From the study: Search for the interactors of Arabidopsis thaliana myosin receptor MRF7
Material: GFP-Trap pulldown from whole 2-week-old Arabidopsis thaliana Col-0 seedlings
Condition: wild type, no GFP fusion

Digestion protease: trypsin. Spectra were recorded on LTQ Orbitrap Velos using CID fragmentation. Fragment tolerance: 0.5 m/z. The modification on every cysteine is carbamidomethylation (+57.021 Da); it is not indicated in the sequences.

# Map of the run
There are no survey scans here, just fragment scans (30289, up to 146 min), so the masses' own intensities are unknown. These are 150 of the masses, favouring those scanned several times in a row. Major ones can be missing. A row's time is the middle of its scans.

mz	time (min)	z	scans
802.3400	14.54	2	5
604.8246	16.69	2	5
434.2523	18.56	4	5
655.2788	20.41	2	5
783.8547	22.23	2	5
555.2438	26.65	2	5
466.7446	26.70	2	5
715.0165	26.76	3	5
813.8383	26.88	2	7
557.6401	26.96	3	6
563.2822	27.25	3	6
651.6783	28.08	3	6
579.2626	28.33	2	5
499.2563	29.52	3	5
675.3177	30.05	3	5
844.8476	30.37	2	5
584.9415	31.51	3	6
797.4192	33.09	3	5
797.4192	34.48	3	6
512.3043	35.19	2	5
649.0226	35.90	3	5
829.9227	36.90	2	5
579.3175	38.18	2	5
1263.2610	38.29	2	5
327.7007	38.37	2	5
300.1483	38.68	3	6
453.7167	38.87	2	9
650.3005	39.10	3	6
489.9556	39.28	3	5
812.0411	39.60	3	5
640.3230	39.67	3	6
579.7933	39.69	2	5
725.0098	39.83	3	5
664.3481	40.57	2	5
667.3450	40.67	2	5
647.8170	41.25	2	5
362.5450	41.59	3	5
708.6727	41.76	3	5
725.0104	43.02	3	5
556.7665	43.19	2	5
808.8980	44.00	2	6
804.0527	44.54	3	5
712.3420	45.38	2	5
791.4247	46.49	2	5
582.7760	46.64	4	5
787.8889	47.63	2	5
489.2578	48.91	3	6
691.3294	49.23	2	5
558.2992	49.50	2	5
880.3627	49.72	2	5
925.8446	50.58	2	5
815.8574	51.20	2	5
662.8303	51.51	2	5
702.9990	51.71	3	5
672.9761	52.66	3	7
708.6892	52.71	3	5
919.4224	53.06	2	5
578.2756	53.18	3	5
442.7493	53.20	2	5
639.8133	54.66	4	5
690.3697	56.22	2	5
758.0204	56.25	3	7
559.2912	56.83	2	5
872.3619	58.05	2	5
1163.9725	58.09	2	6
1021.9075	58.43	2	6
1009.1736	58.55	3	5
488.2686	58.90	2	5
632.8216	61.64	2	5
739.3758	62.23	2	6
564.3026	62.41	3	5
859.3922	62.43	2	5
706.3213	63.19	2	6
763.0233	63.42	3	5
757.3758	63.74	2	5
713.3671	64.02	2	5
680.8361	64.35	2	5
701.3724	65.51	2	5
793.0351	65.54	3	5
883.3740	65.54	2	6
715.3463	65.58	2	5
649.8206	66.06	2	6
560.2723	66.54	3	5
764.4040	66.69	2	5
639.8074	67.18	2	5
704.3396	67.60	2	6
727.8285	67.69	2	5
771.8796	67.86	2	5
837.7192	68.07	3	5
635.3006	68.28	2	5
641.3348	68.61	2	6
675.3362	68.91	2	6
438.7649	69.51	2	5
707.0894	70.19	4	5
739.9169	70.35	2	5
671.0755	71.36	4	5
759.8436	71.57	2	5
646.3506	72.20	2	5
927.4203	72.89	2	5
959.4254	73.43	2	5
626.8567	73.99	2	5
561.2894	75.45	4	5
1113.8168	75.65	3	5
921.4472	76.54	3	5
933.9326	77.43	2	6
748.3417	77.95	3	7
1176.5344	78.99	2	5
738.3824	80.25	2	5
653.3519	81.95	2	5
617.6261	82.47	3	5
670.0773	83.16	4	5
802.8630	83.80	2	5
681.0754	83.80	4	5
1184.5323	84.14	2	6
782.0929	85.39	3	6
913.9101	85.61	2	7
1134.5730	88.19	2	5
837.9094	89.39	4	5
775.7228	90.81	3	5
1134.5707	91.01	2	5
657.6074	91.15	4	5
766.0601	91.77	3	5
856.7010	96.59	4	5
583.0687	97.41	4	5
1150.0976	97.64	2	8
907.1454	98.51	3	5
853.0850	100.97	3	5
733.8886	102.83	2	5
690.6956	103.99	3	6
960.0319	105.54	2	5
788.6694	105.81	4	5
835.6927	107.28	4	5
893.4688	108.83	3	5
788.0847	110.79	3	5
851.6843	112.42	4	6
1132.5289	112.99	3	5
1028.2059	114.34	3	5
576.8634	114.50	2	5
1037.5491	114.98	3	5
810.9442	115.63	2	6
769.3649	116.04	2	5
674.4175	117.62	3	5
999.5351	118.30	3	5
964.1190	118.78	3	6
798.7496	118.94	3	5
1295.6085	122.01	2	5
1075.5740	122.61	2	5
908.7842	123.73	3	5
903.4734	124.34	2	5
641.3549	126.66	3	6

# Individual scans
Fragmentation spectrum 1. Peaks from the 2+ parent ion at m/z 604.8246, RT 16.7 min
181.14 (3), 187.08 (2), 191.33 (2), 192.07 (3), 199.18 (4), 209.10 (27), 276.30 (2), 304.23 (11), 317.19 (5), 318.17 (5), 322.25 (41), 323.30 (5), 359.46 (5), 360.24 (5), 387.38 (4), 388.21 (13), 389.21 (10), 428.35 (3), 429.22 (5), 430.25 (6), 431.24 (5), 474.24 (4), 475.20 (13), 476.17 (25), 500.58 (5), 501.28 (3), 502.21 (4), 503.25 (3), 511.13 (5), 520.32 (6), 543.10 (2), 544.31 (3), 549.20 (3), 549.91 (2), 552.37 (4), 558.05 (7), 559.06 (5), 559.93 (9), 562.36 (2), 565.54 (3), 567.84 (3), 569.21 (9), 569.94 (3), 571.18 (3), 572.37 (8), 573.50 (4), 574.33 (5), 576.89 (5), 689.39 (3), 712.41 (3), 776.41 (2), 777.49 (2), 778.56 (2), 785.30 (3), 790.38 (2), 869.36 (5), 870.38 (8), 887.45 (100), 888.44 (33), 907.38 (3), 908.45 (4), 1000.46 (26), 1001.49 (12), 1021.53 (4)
Shortlist: {"AHLPTSVNANGK": "very high, 99%"}
Assigned peaks: y3+ = 318.17 | y4+ = 389.21 | y7+ = 689.39 | y8+ = 790.38 | y9+ = 887.45 | y10+ = 1000.46 | y11++ = 569.21 | b2+ = 209.10 | b3+ = 322.25 | b5+ = 520.32 | y2-NH3+ = 187.08 | y9-H2O+ = 869.36 | b5-H2O+ = 502.21 | a2+ = 181.14 | b3-H2O+ or b6++ = 304.23 | y9+ isotope = 888.44 | y10+ isotope = 1001.49

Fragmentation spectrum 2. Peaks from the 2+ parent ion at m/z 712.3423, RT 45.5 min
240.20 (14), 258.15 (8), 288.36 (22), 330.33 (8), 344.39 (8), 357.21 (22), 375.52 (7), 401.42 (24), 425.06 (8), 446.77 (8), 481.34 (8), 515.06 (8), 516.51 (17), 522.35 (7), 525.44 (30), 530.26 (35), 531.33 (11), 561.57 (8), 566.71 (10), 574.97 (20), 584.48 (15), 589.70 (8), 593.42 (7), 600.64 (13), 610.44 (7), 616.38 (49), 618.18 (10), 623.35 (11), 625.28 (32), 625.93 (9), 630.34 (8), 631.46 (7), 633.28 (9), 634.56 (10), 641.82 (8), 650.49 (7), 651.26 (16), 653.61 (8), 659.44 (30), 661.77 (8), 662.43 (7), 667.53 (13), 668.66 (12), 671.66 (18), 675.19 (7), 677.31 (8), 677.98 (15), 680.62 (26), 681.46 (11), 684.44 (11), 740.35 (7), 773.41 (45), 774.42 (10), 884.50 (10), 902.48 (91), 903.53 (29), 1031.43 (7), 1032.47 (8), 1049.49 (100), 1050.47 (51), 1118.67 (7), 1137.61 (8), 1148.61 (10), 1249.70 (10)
Shortlist: {"SSTVM[Oxidation]ENEEILR": "very high, 99%"}
Assigned peaks: y2+ = 288.36 | y3+ = 401.42 | y4+ = 530.26 | y5+ = 659.44 | y6+ = 773.41 | y7+ = 902.48 | y8+ = 1049.49 | y8++ = 525.44 | y9+ = 1148.61 | y9++ = 574.97 | y10+ = 1249.70 | y10++ = 625.28 | b5+ = 522.35 | b6+ = 651.26 | y7-H2O+ = 884.50 | y8-H2O+ = 1031.43 | y8-NH3+ = 1032.47 | y10-H2O++ = 616.38 | b3-H2O+ = 258.15 | b4-H2O+ = 357.21 | b6-H2O+ = 633.28 | y4+ isotope = 531.33 | y6+ isotope = 774.42 | y7+ isotope = 903.53 | y8+ isotope = 1050.47

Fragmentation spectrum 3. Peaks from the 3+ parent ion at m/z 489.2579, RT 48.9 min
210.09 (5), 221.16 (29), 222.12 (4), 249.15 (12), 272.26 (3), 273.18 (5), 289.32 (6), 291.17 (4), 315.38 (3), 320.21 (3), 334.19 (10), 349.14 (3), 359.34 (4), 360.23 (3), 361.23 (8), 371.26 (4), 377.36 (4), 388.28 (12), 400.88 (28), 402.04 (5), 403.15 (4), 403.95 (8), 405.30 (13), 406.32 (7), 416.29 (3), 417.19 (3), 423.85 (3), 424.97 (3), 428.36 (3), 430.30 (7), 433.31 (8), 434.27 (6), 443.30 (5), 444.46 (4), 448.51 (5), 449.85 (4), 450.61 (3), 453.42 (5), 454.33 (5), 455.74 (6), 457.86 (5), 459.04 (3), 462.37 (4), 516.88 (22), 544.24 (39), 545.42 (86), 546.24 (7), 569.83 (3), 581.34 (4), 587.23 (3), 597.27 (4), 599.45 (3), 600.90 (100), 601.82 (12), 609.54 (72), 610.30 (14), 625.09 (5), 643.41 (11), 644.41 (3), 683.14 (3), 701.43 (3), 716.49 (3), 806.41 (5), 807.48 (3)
Shortlist: {"TFQGPPHGIQVER": "very high, 99%"}
Assigned peaks: y6+ = 701.43 | y9++ = 516.88 | y10++ = 545.42 | y11++ = 609.54 | b2+ = 249.15 | a2+ = 221.16 | a3+ = 349.14 | y11-H2O+++ or y11-NH3+++ = 400.88

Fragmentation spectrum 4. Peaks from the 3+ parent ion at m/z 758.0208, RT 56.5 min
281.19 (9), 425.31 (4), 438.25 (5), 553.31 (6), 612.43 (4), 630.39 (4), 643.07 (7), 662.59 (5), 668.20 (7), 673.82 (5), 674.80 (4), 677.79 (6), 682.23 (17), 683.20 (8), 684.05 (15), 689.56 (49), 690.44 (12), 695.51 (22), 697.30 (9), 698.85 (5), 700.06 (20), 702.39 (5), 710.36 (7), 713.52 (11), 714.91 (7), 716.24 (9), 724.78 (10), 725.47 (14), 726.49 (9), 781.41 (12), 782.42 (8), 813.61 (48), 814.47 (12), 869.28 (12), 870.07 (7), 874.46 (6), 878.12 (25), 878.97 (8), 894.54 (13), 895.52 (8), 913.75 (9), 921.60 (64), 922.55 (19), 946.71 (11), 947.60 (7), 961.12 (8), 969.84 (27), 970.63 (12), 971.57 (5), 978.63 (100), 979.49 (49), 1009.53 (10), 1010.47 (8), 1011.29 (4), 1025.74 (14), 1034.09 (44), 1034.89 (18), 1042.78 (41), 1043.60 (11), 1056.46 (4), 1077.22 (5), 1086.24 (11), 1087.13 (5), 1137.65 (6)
Shortlist: {"TSQNSELNNM[Oxidation]QDLVEDYKK": "very high, 99%"}
Assigned peaks: y3+ = 438.25 | y4+ = 553.31 | y5+ = 682.23 | y6+ = 781.41 | y7+ = 894.54 | y8+ = 1009.53 | y9+ = 1137.65 | y10++ = 643.07 | y11++ = 700.06 | y13++ = 813.61 | y14++ = 878.12 | y15++ = 921.60 | y16++ = 978.63 | y17++ = 1042.78 | y17+++ = 695.51 | y18++ = 1086.24 | b8+ = 874.46 | b12++ or y17-H2O+++ = 689.56 | y5+ isotope = 683.20 | y6+ isotope = 782.42 | y7+ isotope = 895.52

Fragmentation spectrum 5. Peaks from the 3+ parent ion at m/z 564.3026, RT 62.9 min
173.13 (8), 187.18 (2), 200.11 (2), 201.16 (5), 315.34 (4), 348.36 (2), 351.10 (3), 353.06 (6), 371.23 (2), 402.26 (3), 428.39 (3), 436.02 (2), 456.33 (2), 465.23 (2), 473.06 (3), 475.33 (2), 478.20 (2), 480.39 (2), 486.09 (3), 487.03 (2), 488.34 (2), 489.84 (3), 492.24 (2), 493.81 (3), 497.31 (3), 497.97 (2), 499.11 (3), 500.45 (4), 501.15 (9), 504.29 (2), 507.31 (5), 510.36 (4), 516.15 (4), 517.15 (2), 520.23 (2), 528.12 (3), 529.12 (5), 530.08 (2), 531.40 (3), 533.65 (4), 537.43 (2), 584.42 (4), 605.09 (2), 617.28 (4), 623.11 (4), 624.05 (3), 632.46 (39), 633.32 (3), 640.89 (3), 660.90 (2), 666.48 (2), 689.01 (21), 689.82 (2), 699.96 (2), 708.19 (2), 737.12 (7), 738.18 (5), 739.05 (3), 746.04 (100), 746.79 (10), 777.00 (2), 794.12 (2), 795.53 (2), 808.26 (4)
Shortlist: {"SLNIERPTYTNLNR": "very high, 99%"}
Assigned peaks: y3+ = 402.26 | y5+ = 617.28 | y8++ = 489.84 | y10++ = 632.46 | y11++ = 689.01 | y12++ = 746.04 | b2+ = 201.16 | b3+ = 315.34 | b4+ = 428.39 | a2+ = 173.13

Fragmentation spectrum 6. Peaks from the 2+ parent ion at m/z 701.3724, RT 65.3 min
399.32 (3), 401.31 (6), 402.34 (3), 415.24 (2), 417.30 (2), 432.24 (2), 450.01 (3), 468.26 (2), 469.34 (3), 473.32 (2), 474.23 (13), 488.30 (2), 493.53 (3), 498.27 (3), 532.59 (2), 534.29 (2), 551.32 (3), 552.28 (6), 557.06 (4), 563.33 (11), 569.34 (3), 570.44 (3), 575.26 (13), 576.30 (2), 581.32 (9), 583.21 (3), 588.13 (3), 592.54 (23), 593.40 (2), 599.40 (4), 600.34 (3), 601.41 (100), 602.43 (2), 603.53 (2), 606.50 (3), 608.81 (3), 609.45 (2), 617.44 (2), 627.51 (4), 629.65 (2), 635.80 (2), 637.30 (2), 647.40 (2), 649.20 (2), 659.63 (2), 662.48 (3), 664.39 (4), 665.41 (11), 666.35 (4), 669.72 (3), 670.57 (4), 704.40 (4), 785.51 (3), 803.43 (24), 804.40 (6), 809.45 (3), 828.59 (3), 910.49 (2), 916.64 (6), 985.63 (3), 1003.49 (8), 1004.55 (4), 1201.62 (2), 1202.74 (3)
Shortlist: {"SLPTSLVETGQNR": "very high, 99%"}
Assigned peaks: y3+ = 417.30 | y4+ = 474.23 | y5+ = 575.26 | y6+ = 704.40 | y7+ = 803.43 | y8+ = 916.64 | y9+ = 1003.49 | y11+ = 1201.62 | y11++ = 601.41 | b6+ = 599.40 | y7-H2O+ = 785.51 | y11-H2O++ = 592.54 | b5-H2O+ = 468.26 | b6-H2O+ = 581.32 | b8-H2O+ = 809.45 | b9-H2O+ = 910.49 | y5+ isotope = 576.30 | y7+ isotope = 804.40 | y9+ isotope = 1004.55

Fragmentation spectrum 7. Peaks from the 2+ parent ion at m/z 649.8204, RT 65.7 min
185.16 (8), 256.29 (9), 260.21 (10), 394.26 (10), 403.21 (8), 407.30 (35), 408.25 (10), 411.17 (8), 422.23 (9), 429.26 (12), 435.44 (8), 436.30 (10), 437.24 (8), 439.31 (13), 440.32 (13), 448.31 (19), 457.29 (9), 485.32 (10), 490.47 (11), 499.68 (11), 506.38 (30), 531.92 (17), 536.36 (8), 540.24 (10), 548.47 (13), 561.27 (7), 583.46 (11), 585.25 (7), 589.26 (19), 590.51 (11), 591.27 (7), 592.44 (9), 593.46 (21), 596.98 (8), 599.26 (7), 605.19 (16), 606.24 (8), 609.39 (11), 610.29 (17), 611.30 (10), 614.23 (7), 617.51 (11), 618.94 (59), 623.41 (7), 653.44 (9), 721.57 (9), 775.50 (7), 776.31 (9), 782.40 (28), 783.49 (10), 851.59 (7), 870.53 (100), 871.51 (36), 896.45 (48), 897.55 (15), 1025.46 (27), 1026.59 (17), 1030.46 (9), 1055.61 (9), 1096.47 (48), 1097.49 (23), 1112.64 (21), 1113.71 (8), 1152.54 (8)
Shortlist: {"TTAENEFVM[Oxidation]LK": "very high, 99%"}
Assigned peaks: y2+ = 260.21 | y3+ = 407.30 | y4+ = 506.38 | y5+ = 653.44 | y6+ = 782.40 | y7+ = 896.45 | y8+ = 1025.46 | y9+ = 1096.47 | y10++ = 599.26 | b4+ = 403.21 | b10+ = 1152.54 | b2-H2O+ = 185.16 | b7-H2O+ = 775.50 | b7-NH3+ = 776.31 | y3+ isotope = 408.25 | y6+ isotope = 783.49 | y7+ isotope = 897.55 | y8+ isotope = 1026.59 | y9+ isotope = 1097.49

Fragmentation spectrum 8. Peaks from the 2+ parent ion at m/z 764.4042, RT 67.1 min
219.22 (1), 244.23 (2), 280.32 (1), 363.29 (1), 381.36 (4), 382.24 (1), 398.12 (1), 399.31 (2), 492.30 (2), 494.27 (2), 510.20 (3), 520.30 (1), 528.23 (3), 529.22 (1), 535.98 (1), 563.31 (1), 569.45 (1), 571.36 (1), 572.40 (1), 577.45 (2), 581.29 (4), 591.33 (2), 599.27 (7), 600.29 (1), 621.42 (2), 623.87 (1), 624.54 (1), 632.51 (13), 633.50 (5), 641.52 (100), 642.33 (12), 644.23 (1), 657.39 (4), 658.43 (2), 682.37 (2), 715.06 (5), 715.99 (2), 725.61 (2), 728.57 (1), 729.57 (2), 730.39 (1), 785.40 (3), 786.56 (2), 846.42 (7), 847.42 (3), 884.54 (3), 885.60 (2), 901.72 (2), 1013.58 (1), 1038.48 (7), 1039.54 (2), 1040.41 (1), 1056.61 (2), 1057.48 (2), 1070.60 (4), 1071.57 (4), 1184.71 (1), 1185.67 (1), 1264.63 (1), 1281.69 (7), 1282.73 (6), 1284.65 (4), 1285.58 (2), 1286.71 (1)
Shortlist: {"VFPNGEVQYLHPK": "very high, 99%"}
Assigned peaks: y2+ = 244.23 | y3+ = 381.36 | y5+ = 657.39 | y6+ = 785.40 | y7+ = 884.54 | y9+ = 1070.60 | y11+ = 1281.69 | y11++ = 641.52 | y12++ = 715.06 | b11+ = 1284.65 | y11-H2O++ = 632.51 | y3+ isotope = 382.24 | y5+ isotope = 658.43 | y6+ isotope = 786.56 | y7+ isotope = 885.60 | y11+ isotope = 1282.73 | b11+ isotope = 1285.58

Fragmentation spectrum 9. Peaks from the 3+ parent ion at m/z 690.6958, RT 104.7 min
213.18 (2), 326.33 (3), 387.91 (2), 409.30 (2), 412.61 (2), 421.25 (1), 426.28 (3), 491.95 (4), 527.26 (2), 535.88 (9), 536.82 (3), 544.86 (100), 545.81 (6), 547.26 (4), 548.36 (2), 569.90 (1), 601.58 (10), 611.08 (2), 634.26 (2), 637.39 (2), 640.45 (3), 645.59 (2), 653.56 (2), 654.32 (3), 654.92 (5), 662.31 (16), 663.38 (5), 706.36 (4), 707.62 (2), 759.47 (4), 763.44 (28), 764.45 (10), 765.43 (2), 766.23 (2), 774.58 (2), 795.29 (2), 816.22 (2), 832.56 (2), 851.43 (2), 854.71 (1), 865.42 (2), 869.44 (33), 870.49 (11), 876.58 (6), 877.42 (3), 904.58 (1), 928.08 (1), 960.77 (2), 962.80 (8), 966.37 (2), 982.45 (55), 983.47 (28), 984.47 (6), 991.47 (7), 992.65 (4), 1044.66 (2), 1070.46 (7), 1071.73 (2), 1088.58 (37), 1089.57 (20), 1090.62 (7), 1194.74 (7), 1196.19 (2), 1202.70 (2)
Shortlist: {"KFETLSYLPDLTDSELAK": "very high, 99%"}
Assigned peaks: y5+ = 547.26 | y6+ = 662.31 | y7+ = 763.44 | y8+ = 876.58 | y9+ = 991.47 | y10+ = 1088.58 | y10++ = 544.86 | y11++ = 601.58 | b6+ = 706.36 | b7+ = 869.44 | b8+ = 982.45 | b8++ = 491.95 | b10+ = 1194.74 | b11++ = 654.32 | y10-H2O++ = 535.88 | y6+ isotope = 663.38 | y7+ isotope = 764.45 | y8+ isotope = 877.42 | b8+ isotope = 983.47 | y9+ isotope = 992.65 | y10+ isotope = 1089.57

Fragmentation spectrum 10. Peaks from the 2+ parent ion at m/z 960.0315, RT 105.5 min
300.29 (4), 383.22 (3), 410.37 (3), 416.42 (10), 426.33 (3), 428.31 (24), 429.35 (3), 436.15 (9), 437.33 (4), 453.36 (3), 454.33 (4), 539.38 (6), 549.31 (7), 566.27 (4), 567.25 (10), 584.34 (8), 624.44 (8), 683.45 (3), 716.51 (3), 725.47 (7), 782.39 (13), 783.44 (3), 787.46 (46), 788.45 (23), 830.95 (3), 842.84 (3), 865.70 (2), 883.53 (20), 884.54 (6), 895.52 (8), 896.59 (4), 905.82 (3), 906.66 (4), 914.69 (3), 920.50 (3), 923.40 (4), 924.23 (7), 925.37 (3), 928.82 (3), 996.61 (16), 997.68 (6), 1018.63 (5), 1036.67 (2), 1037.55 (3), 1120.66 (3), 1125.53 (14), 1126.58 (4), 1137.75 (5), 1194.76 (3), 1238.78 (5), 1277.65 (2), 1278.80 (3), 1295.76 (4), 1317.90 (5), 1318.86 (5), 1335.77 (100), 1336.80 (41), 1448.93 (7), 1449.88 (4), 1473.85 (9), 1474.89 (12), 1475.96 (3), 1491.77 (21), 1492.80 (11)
Shortlist: {"GLANDLPLELTGTPVPPSK": "very high, 99%"}
Assigned peaks: y4+ = 428.31 | y6+ = 624.44 | y7+ = 725.47 | y8+ = 782.39 | y9+ = 883.53 | y10+ = 996.61 | y11+ = 1125.53 | y12+ = 1238.78 | y13+ = 1335.77 | y14+ = 1448.93 | b6+ = 584.34 | b9+ = 923.40 | b10+ = 1036.67 | b11+ = 1137.75 | b12+ = 1194.76 | b13+ = 1295.76 | b15+ = 1491.77 | y4-H2O+ = 410.37 | y13-NH3+ = 1318.86 | b5-H2O+ = 453.36 | b5-NH3+ = 454.33 | b6-H2O+ = 566.27 | b6-NH3+ = 567.25 | b10-H2O+ = 1018.63 | b11-NH3+ = 1120.66 | b13-H2O+ = 1277.65 | b13-NH3+ = 1278.80 | b15-H2O+ = 1473.85 | b15-NH3+ = 1474.89 | a9+ = 895.52 | y4+ isotope = 429.35 | y8+ isotope = 783.44 | y9+ isotope = 884.54 | y10+ isotope = 997.68 | y11+ isotope = 1126.58 | y13+ isotope = 1336.80 | y14+ isotope = 1449.88 | b15-NH3+ isotope = 1475.96 | b15+ isotope = 1492.80

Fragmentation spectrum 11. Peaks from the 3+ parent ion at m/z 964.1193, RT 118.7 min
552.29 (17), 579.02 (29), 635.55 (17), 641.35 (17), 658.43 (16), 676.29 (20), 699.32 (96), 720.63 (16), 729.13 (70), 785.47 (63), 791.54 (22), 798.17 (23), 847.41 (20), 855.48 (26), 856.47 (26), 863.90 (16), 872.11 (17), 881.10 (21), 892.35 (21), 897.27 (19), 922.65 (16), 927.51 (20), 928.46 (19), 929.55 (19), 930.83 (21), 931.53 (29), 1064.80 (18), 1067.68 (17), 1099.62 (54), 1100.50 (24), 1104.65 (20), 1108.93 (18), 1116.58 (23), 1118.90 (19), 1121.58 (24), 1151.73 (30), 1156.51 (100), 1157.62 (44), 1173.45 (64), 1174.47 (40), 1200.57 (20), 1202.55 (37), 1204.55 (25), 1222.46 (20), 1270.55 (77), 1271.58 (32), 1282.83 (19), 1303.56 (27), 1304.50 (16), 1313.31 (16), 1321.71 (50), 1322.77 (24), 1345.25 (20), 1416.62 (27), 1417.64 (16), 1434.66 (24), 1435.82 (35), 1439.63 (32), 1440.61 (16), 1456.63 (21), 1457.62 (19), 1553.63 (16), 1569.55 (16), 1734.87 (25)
Shortlist: {"TFNEALDTTQTVIWNGPM[Oxidation]GVFEM[Oxidation]EK": "very high, 98%"}
Assigned peaks: y4+ = 552.29 | y5+ = 699.32 | y7+ = 855.48 | y9+ = 1099.62 | y10+ = 1156.51 | y10++ = 579.02 | y11+ = 1270.55 | y12+ = 1456.63 | y12++ = 729.13 | y13++ = 785.47 | b6+ = 676.29 | b7+ = 791.54 | b8+ = 892.35 | b10+ = 1121.58 | b11+ = 1222.46 | b13+ = 1434.66 | b15+ = 1734.87 | b6-H2O+ = 658.43 | b11-H2O+ = 1204.55 | b12+ or y23++ = 1321.71 | y9+ isotope = 1100.50 | y10+ isotope = 1157.62 | y11+ isotope = 1271.58 | y12+ isotope = 1457.62

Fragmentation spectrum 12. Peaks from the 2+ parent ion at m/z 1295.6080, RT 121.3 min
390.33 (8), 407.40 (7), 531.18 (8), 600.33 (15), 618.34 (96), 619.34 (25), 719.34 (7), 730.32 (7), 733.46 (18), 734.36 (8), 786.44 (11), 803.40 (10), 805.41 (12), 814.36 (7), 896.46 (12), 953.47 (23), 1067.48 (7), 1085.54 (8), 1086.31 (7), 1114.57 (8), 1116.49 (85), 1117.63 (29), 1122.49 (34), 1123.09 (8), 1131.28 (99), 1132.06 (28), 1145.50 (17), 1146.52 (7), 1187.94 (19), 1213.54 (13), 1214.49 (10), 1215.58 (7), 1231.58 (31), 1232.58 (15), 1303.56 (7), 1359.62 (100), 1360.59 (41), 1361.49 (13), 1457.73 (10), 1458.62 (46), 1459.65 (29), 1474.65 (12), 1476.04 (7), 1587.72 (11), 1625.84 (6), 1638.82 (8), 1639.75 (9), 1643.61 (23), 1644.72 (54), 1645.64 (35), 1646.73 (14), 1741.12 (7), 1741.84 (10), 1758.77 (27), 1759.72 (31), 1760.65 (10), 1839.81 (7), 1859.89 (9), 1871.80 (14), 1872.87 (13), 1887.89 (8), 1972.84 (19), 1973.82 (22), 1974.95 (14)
Shortlist: {"SEIPEYLNGEVAGDYGYDPFGLGK": "very high, 99%"}
Assigned peaks: y6+ = 618.34 | y7+ = 733.46 | y8+ = 896.46 | y9+ = 953.47 | y10+ = 1116.49 | y13+ = 1359.62 | y14+ = 1458.62 | y14++ = 730.32 | y15+ = 1587.72 | y16+ = 1644.72 | y17+ = 1758.77 | y18+ = 1871.80 | y21++ = 1131.28 | b6+ = 719.34 | b14+ = 1474.65 | b18+ = 1972.84 | y6-H2O+ = 600.33 | y17-NH3+ = 1741.84 | b7-H2O+ = 814.36 | b10-H2O+ = 1114.57 | b17-H2O+ = 1839.81 | b11-H2O+ or y11-H2O+ = 1213.54 | y11+ or b11+ = 1231.58 | y6+ isotope = 619.34 | y7+ isotope = 734.36 | y10+ isotope = 1117.63 | y13+ isotope = 1360.59 | y14+ isotope = 1459.65 | y16+ isotope = 1645.64 | y17+ isotope = 1759.72 | y18+ isotope = 1872.87 | b18+ isotope = 1973.82

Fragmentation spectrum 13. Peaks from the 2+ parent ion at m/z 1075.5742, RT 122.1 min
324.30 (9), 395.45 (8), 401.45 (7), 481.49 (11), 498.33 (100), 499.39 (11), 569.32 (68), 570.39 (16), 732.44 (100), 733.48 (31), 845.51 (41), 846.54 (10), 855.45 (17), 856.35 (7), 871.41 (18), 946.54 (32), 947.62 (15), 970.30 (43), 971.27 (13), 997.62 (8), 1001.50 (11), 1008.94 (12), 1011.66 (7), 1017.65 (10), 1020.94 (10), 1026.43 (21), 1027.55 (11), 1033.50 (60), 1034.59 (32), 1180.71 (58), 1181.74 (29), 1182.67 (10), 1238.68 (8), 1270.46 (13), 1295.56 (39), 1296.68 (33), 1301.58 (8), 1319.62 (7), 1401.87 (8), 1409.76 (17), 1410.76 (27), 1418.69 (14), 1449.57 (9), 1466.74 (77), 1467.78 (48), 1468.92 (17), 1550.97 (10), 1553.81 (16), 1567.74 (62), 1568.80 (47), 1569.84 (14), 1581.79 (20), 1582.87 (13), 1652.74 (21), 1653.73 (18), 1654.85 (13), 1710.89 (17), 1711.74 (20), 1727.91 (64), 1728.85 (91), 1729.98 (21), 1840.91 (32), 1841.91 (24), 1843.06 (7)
Shortlist: {"VPIICTGNDFSTLYAPLIR": "very high, 99%"}
Assigned peaks: y3+ = 401.45 | y4+ = 498.33 | y5+ = 569.32 | y6+ = 732.44 | y7+ = 845.51 | y8+ = 946.54 | y9+ = 1033.50 | y10+ = 1180.71 | y11+ = 1295.56 | y12+ = 1409.76 | y13+ = 1466.74 | y14+ = 1567.74 | y15+ = 1727.91 | y16+ = 1840.91 | b8+ = 855.45 | b9+ = 970.30 | b13+ = 1418.69 | b14+ = 1581.79 | b15+ = 1652.74 | y15-NH3+ = 1710.89 | a4+ = 395.45 | y4+ isotope = 499.39 | y5+ isotope = 570.39 | y6+ isotope = 733.48 | y7+ isotope = 846.54 | b8+ isotope = 856.35 | y8+ isotope = 947.62 | b9+ isotope = 971.27 | y9+ isotope = 1034.59 | y10+ isotope = 1181.74 | y11+ isotope = 1296.68 | y13+ isotope = 1467.78 | y14+ isotope = 1568.80 | b14+ isotope = 1582.87 | b15+ isotope = 1653.73 | y15-NH3+ isotope = 1711.74 | y16+ isotope = 1841.91

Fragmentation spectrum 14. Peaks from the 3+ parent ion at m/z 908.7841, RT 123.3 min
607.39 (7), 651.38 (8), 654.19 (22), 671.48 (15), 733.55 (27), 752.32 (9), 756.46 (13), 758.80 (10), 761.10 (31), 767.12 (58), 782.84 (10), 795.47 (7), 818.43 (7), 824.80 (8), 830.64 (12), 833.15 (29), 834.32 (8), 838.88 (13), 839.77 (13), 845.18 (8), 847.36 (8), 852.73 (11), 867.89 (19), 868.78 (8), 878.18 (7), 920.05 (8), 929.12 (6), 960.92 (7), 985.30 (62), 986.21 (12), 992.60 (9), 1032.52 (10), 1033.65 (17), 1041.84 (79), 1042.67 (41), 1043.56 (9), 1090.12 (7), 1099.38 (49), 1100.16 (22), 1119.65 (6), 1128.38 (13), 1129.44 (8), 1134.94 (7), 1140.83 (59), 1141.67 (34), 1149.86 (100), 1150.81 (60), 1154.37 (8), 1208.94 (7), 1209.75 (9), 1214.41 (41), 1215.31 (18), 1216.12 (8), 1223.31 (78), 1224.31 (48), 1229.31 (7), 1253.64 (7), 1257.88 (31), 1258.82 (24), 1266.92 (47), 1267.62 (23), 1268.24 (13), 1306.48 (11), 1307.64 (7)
Shortlist: {"GPLNNWATHLSDPLHTTIIDTFSSS": "very high, 99%"}
Assigned peaks: y7+ = 756.46 | y22++ = 1229.31 | b12+ = 1306.48 | b16++ = 878.18 | b18++ = 985.30 | b19++ = 1041.84 | b20++ = 1099.38 | b21++ = 1149.86 | b22++ = 1223.31 | b23++ = 1266.92 | b15-H2O++ = 818.43 | b19-H2O++ = 1032.52 | b20-H2O++ = 1090.12 | b12++ or a6+ = 654.19 | b21+++ or y14++ = 767.12 | y16++ or b24-H2O+++ = 867.89 | b12+ isotope = 1307.64

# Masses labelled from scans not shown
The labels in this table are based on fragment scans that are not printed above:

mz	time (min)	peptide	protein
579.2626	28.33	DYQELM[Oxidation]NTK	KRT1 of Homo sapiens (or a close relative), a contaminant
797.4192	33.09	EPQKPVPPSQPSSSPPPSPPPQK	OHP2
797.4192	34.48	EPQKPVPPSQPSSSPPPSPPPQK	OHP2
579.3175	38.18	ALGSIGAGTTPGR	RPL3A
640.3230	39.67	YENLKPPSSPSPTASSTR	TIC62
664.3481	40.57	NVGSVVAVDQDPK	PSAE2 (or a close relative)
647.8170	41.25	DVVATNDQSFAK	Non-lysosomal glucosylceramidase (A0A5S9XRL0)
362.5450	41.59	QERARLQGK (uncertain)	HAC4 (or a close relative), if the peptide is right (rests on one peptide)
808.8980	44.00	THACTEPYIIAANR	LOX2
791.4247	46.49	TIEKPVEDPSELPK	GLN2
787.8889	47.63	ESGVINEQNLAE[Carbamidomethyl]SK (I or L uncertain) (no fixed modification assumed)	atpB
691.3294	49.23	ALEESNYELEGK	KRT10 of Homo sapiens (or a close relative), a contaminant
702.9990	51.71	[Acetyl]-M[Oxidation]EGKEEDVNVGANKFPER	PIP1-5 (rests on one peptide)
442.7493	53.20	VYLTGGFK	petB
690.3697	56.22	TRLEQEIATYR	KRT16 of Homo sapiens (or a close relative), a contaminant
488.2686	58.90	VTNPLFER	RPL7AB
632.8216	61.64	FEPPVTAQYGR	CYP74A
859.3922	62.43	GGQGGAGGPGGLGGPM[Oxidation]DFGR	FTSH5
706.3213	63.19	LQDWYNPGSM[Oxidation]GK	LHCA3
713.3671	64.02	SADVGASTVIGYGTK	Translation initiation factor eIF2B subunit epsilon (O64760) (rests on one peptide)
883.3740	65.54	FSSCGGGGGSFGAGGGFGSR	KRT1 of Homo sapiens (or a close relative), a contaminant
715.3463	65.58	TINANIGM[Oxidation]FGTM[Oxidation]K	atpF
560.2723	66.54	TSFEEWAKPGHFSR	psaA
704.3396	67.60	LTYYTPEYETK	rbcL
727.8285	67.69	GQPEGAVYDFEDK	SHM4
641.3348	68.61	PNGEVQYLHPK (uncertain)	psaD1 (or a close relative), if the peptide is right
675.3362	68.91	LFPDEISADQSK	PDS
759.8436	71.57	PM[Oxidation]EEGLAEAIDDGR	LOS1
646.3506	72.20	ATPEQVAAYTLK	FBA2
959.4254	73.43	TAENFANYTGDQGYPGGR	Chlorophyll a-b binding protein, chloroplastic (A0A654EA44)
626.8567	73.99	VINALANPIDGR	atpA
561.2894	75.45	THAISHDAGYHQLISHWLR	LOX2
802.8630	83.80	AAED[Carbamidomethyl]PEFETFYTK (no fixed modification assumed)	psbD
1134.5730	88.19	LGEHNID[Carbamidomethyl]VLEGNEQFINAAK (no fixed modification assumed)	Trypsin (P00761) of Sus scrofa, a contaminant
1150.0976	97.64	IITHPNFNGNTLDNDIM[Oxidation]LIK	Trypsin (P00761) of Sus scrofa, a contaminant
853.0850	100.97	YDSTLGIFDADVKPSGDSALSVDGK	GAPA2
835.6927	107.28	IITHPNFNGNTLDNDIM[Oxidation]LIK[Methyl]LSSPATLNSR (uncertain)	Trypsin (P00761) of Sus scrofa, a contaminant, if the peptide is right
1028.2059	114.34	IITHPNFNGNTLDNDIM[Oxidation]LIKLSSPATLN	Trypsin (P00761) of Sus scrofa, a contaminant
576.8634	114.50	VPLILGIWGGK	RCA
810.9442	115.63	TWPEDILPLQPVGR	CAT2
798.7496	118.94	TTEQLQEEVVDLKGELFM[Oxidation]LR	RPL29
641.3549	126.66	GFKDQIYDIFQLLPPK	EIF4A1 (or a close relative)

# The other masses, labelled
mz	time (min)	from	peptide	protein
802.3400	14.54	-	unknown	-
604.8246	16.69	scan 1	AHLPTSVNANGK	CLH1
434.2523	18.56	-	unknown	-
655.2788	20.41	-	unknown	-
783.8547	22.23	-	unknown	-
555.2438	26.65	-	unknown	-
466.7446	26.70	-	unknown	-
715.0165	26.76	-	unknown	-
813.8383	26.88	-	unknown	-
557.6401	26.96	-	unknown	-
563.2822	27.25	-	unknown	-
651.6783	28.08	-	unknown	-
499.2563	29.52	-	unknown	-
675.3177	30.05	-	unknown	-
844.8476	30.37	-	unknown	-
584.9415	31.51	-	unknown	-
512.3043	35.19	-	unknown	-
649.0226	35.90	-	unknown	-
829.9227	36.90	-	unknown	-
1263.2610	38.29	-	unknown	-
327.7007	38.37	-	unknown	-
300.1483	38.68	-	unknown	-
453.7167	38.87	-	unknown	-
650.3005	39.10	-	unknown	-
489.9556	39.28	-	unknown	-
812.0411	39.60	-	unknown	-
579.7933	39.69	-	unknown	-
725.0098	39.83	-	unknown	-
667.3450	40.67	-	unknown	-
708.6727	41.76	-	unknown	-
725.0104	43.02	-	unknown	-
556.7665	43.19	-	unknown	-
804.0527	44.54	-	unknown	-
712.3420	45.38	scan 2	SSTVM[Oxidation]ENEEILR	GLU1
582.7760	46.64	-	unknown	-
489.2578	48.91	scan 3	TFQGPPHGIQVER	rbcL
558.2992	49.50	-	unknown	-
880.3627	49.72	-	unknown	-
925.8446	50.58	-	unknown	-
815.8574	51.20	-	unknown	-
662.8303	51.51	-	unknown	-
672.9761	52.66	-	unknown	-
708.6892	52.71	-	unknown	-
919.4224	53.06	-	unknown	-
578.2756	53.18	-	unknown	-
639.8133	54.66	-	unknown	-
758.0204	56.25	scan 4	TSQNSELNNM[Oxidation]QDLVEDYKK	KRT2 of Homo sapiens (or a close relative), a contaminant
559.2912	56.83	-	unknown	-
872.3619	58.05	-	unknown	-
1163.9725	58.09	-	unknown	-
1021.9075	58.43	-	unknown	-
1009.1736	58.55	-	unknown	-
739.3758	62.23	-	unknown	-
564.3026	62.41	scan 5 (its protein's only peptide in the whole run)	SLNIERPTYTNLNR	TUBA6 (rests on one peptide)
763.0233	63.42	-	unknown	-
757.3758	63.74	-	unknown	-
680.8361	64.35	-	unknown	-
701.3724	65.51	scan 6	SLPTSLVETGQNR	ARGAH2
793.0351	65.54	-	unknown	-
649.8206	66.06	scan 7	TTAENEFVM[Oxidation]LK	KRT5 of Homo sapiens (or a close relative), a contaminant
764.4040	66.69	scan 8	VFPNGEVQYLHPK	psaD1 (or a close relative)
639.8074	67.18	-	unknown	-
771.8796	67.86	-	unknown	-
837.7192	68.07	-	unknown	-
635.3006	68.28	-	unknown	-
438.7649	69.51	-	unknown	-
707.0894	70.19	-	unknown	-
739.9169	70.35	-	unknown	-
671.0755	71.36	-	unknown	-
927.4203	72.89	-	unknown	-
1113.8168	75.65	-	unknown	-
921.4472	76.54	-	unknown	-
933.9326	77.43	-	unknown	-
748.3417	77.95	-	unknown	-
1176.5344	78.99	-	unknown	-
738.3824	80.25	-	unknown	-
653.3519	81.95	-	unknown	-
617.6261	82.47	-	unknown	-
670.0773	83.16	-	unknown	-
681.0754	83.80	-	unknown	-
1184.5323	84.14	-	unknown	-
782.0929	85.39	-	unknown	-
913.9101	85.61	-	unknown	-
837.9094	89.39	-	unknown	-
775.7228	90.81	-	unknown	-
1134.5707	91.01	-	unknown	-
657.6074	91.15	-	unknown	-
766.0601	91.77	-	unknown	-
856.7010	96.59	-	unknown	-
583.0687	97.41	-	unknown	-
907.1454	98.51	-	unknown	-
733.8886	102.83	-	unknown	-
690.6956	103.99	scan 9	KFETLSYLPDLTDSELAK	RBCS-1A
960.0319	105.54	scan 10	GLANDLPLELTGTPVPPSK	AOC2
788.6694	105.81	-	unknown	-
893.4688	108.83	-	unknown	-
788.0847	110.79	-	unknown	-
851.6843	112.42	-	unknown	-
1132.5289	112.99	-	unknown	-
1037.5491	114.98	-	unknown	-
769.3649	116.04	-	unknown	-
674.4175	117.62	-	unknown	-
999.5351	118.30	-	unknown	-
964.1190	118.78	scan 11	TFNEALDTTQTVIWNGPM[Oxidation]GVFEM[Oxidation]EK	PGK1
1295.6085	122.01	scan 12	SEIPEYLNGEVAGDYGYDPFGLGK	LHCB5
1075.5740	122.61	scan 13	VPIICTGNDFSTLYAPLIR	RCA
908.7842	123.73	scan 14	GPLNNWATHLSDPLHTTIIDTFSSS	LHCB4.1 (or a close relative)
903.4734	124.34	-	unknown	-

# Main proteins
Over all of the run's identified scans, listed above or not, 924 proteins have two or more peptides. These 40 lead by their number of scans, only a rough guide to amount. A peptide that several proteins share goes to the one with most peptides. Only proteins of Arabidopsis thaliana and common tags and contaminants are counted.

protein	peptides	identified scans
Trypsin (P00761, Sus scrofa), a common contaminant	34	256
Ribulose bisphosphate carboxylase large chain (rbcL, O03042)	40	201
ATP synthase subunit beta, chloroplastic (atpB, P19366)	34	185
Lipoxygenase 2, chloroplastic (LOX2, P38418)	57	143
Ribulose bisphosphate carboxylase/oxygenase activase, chloroplastic (RCA, P10896)	39	120
Keratin, type II cytoskeletal 1 (KRT1, P04264, Homo sapiens), a common contaminant	41	117
Myrosinase 2 (TGG2, Q9C5C2)	37	95
ATP synthase subunit alpha, chloroplastic (atpA, P56757)	24	92
Chlorophyll a-b binding protein 2, chloroplastic (LHCB1.1, P0CJ48) (or a close relative)	23	88
Keratin, type I cytoskeletal 10 (KRT10, P13645, Homo sapiens), a common contaminant	36	84
Ribulose bisphosphate carboxylase small subunit 1A, chloroplastic (RBCS-1A, P10795)	21	78
Glyceraldehyde-3-phosphate dehydrogenase GAPA1, chloroplastic (GAPA1, P25856)	25	77
Chlorophyll a-b binding protein CP26, chloroplastic (LHCB5, Q9XF89)	19	71
Glutamine synthetase, chloroplastic/mitochondrial (GLN2, Q43127)	24	67
Chaperone protein ClpC1, chloroplastic (CLPC1, Q9FI56)	37	66
Phosphoglycerate kinase 1, chloroplastic (PGK1, Q9LD57)	28	66
Transketolase-1, chloroplastic (TKL-1, Q8RWV0)	31	64
Keratin, type I cytoskeletal 9 (KRT9, P35527, Homo sapiens), a common contaminant	24	64
Cytochrome f (petA, P56771)	24	62
Keratin, type II cytoskeletal 2 epidermal (KRT2, P35908, Homo sapiens), a common contaminant	28	61
Oxygen-evolving enhancer protein 1-1, chloroplastic (PSBO1, P23321)	21	54
Photosystem I reaction center subunit II-1, chloroplastic (psaD1, Q9S7H1)	17	54
5-methyltetrahydropteroyltriglutamate--homocysteine methyltransferase 1 (MS1, O50008)	29	53
Glyceraldehyde-3-phosphate dehydrogenase GAPC1, cytosolic (GAPC1, P25858)	22	53
Glyceraldehyde-3-phosphate dehydrogenase GAPB, chloroplastic (GAPB, P25857)	19	52
Beta carbonic anhydrase 2, chloroplastic (BCA2, P42737)	18	50
Photosystem II CP43 reaction center protein (psbC, P56778)	16	50
Allene oxide synthase, chloroplastic (CYP74A, Q96242)	27	49
Tubulin beta-4 chain (TUBB4, P24636)	24	49
Elongation factor Tu, chloroplastic (TUFA, P17745)	20	49
Ribulose bisphosphate carboxylase small subunit 2B, chloroplastic (RBCS-2B, P10797) (or a close relative)	12	49
Clathrin heavy chain 1 (CHC1, Q0WNJ6)	33	47
Catalase-3 (CAT3, Q42547)	20	45
Chlorophyll a-b binding protein CP29.1, chloroplastic (LHCB4.1, Q07473)	14	45
Subtilisin-like protease SBT1.4 (SBT1.4, Q9LVJ1)	18	44
Protein PLASTID TRANSCRIPTIONALLY ACTIVE 16, chloroplastic (PTAC16, Q9STF2)	21	43
Elongation factor 1-alpha 1 (A1, P0DH99)	15	43
Photosystem II CP47 reaction center protein (psbB, P56777)	14	43
Chlorophyll a-b binding protein 4, chloroplastic (LHCA4, P27521)	12	43
ATP synthase subunit b, chloroplastic (atpF, P56759)	13	42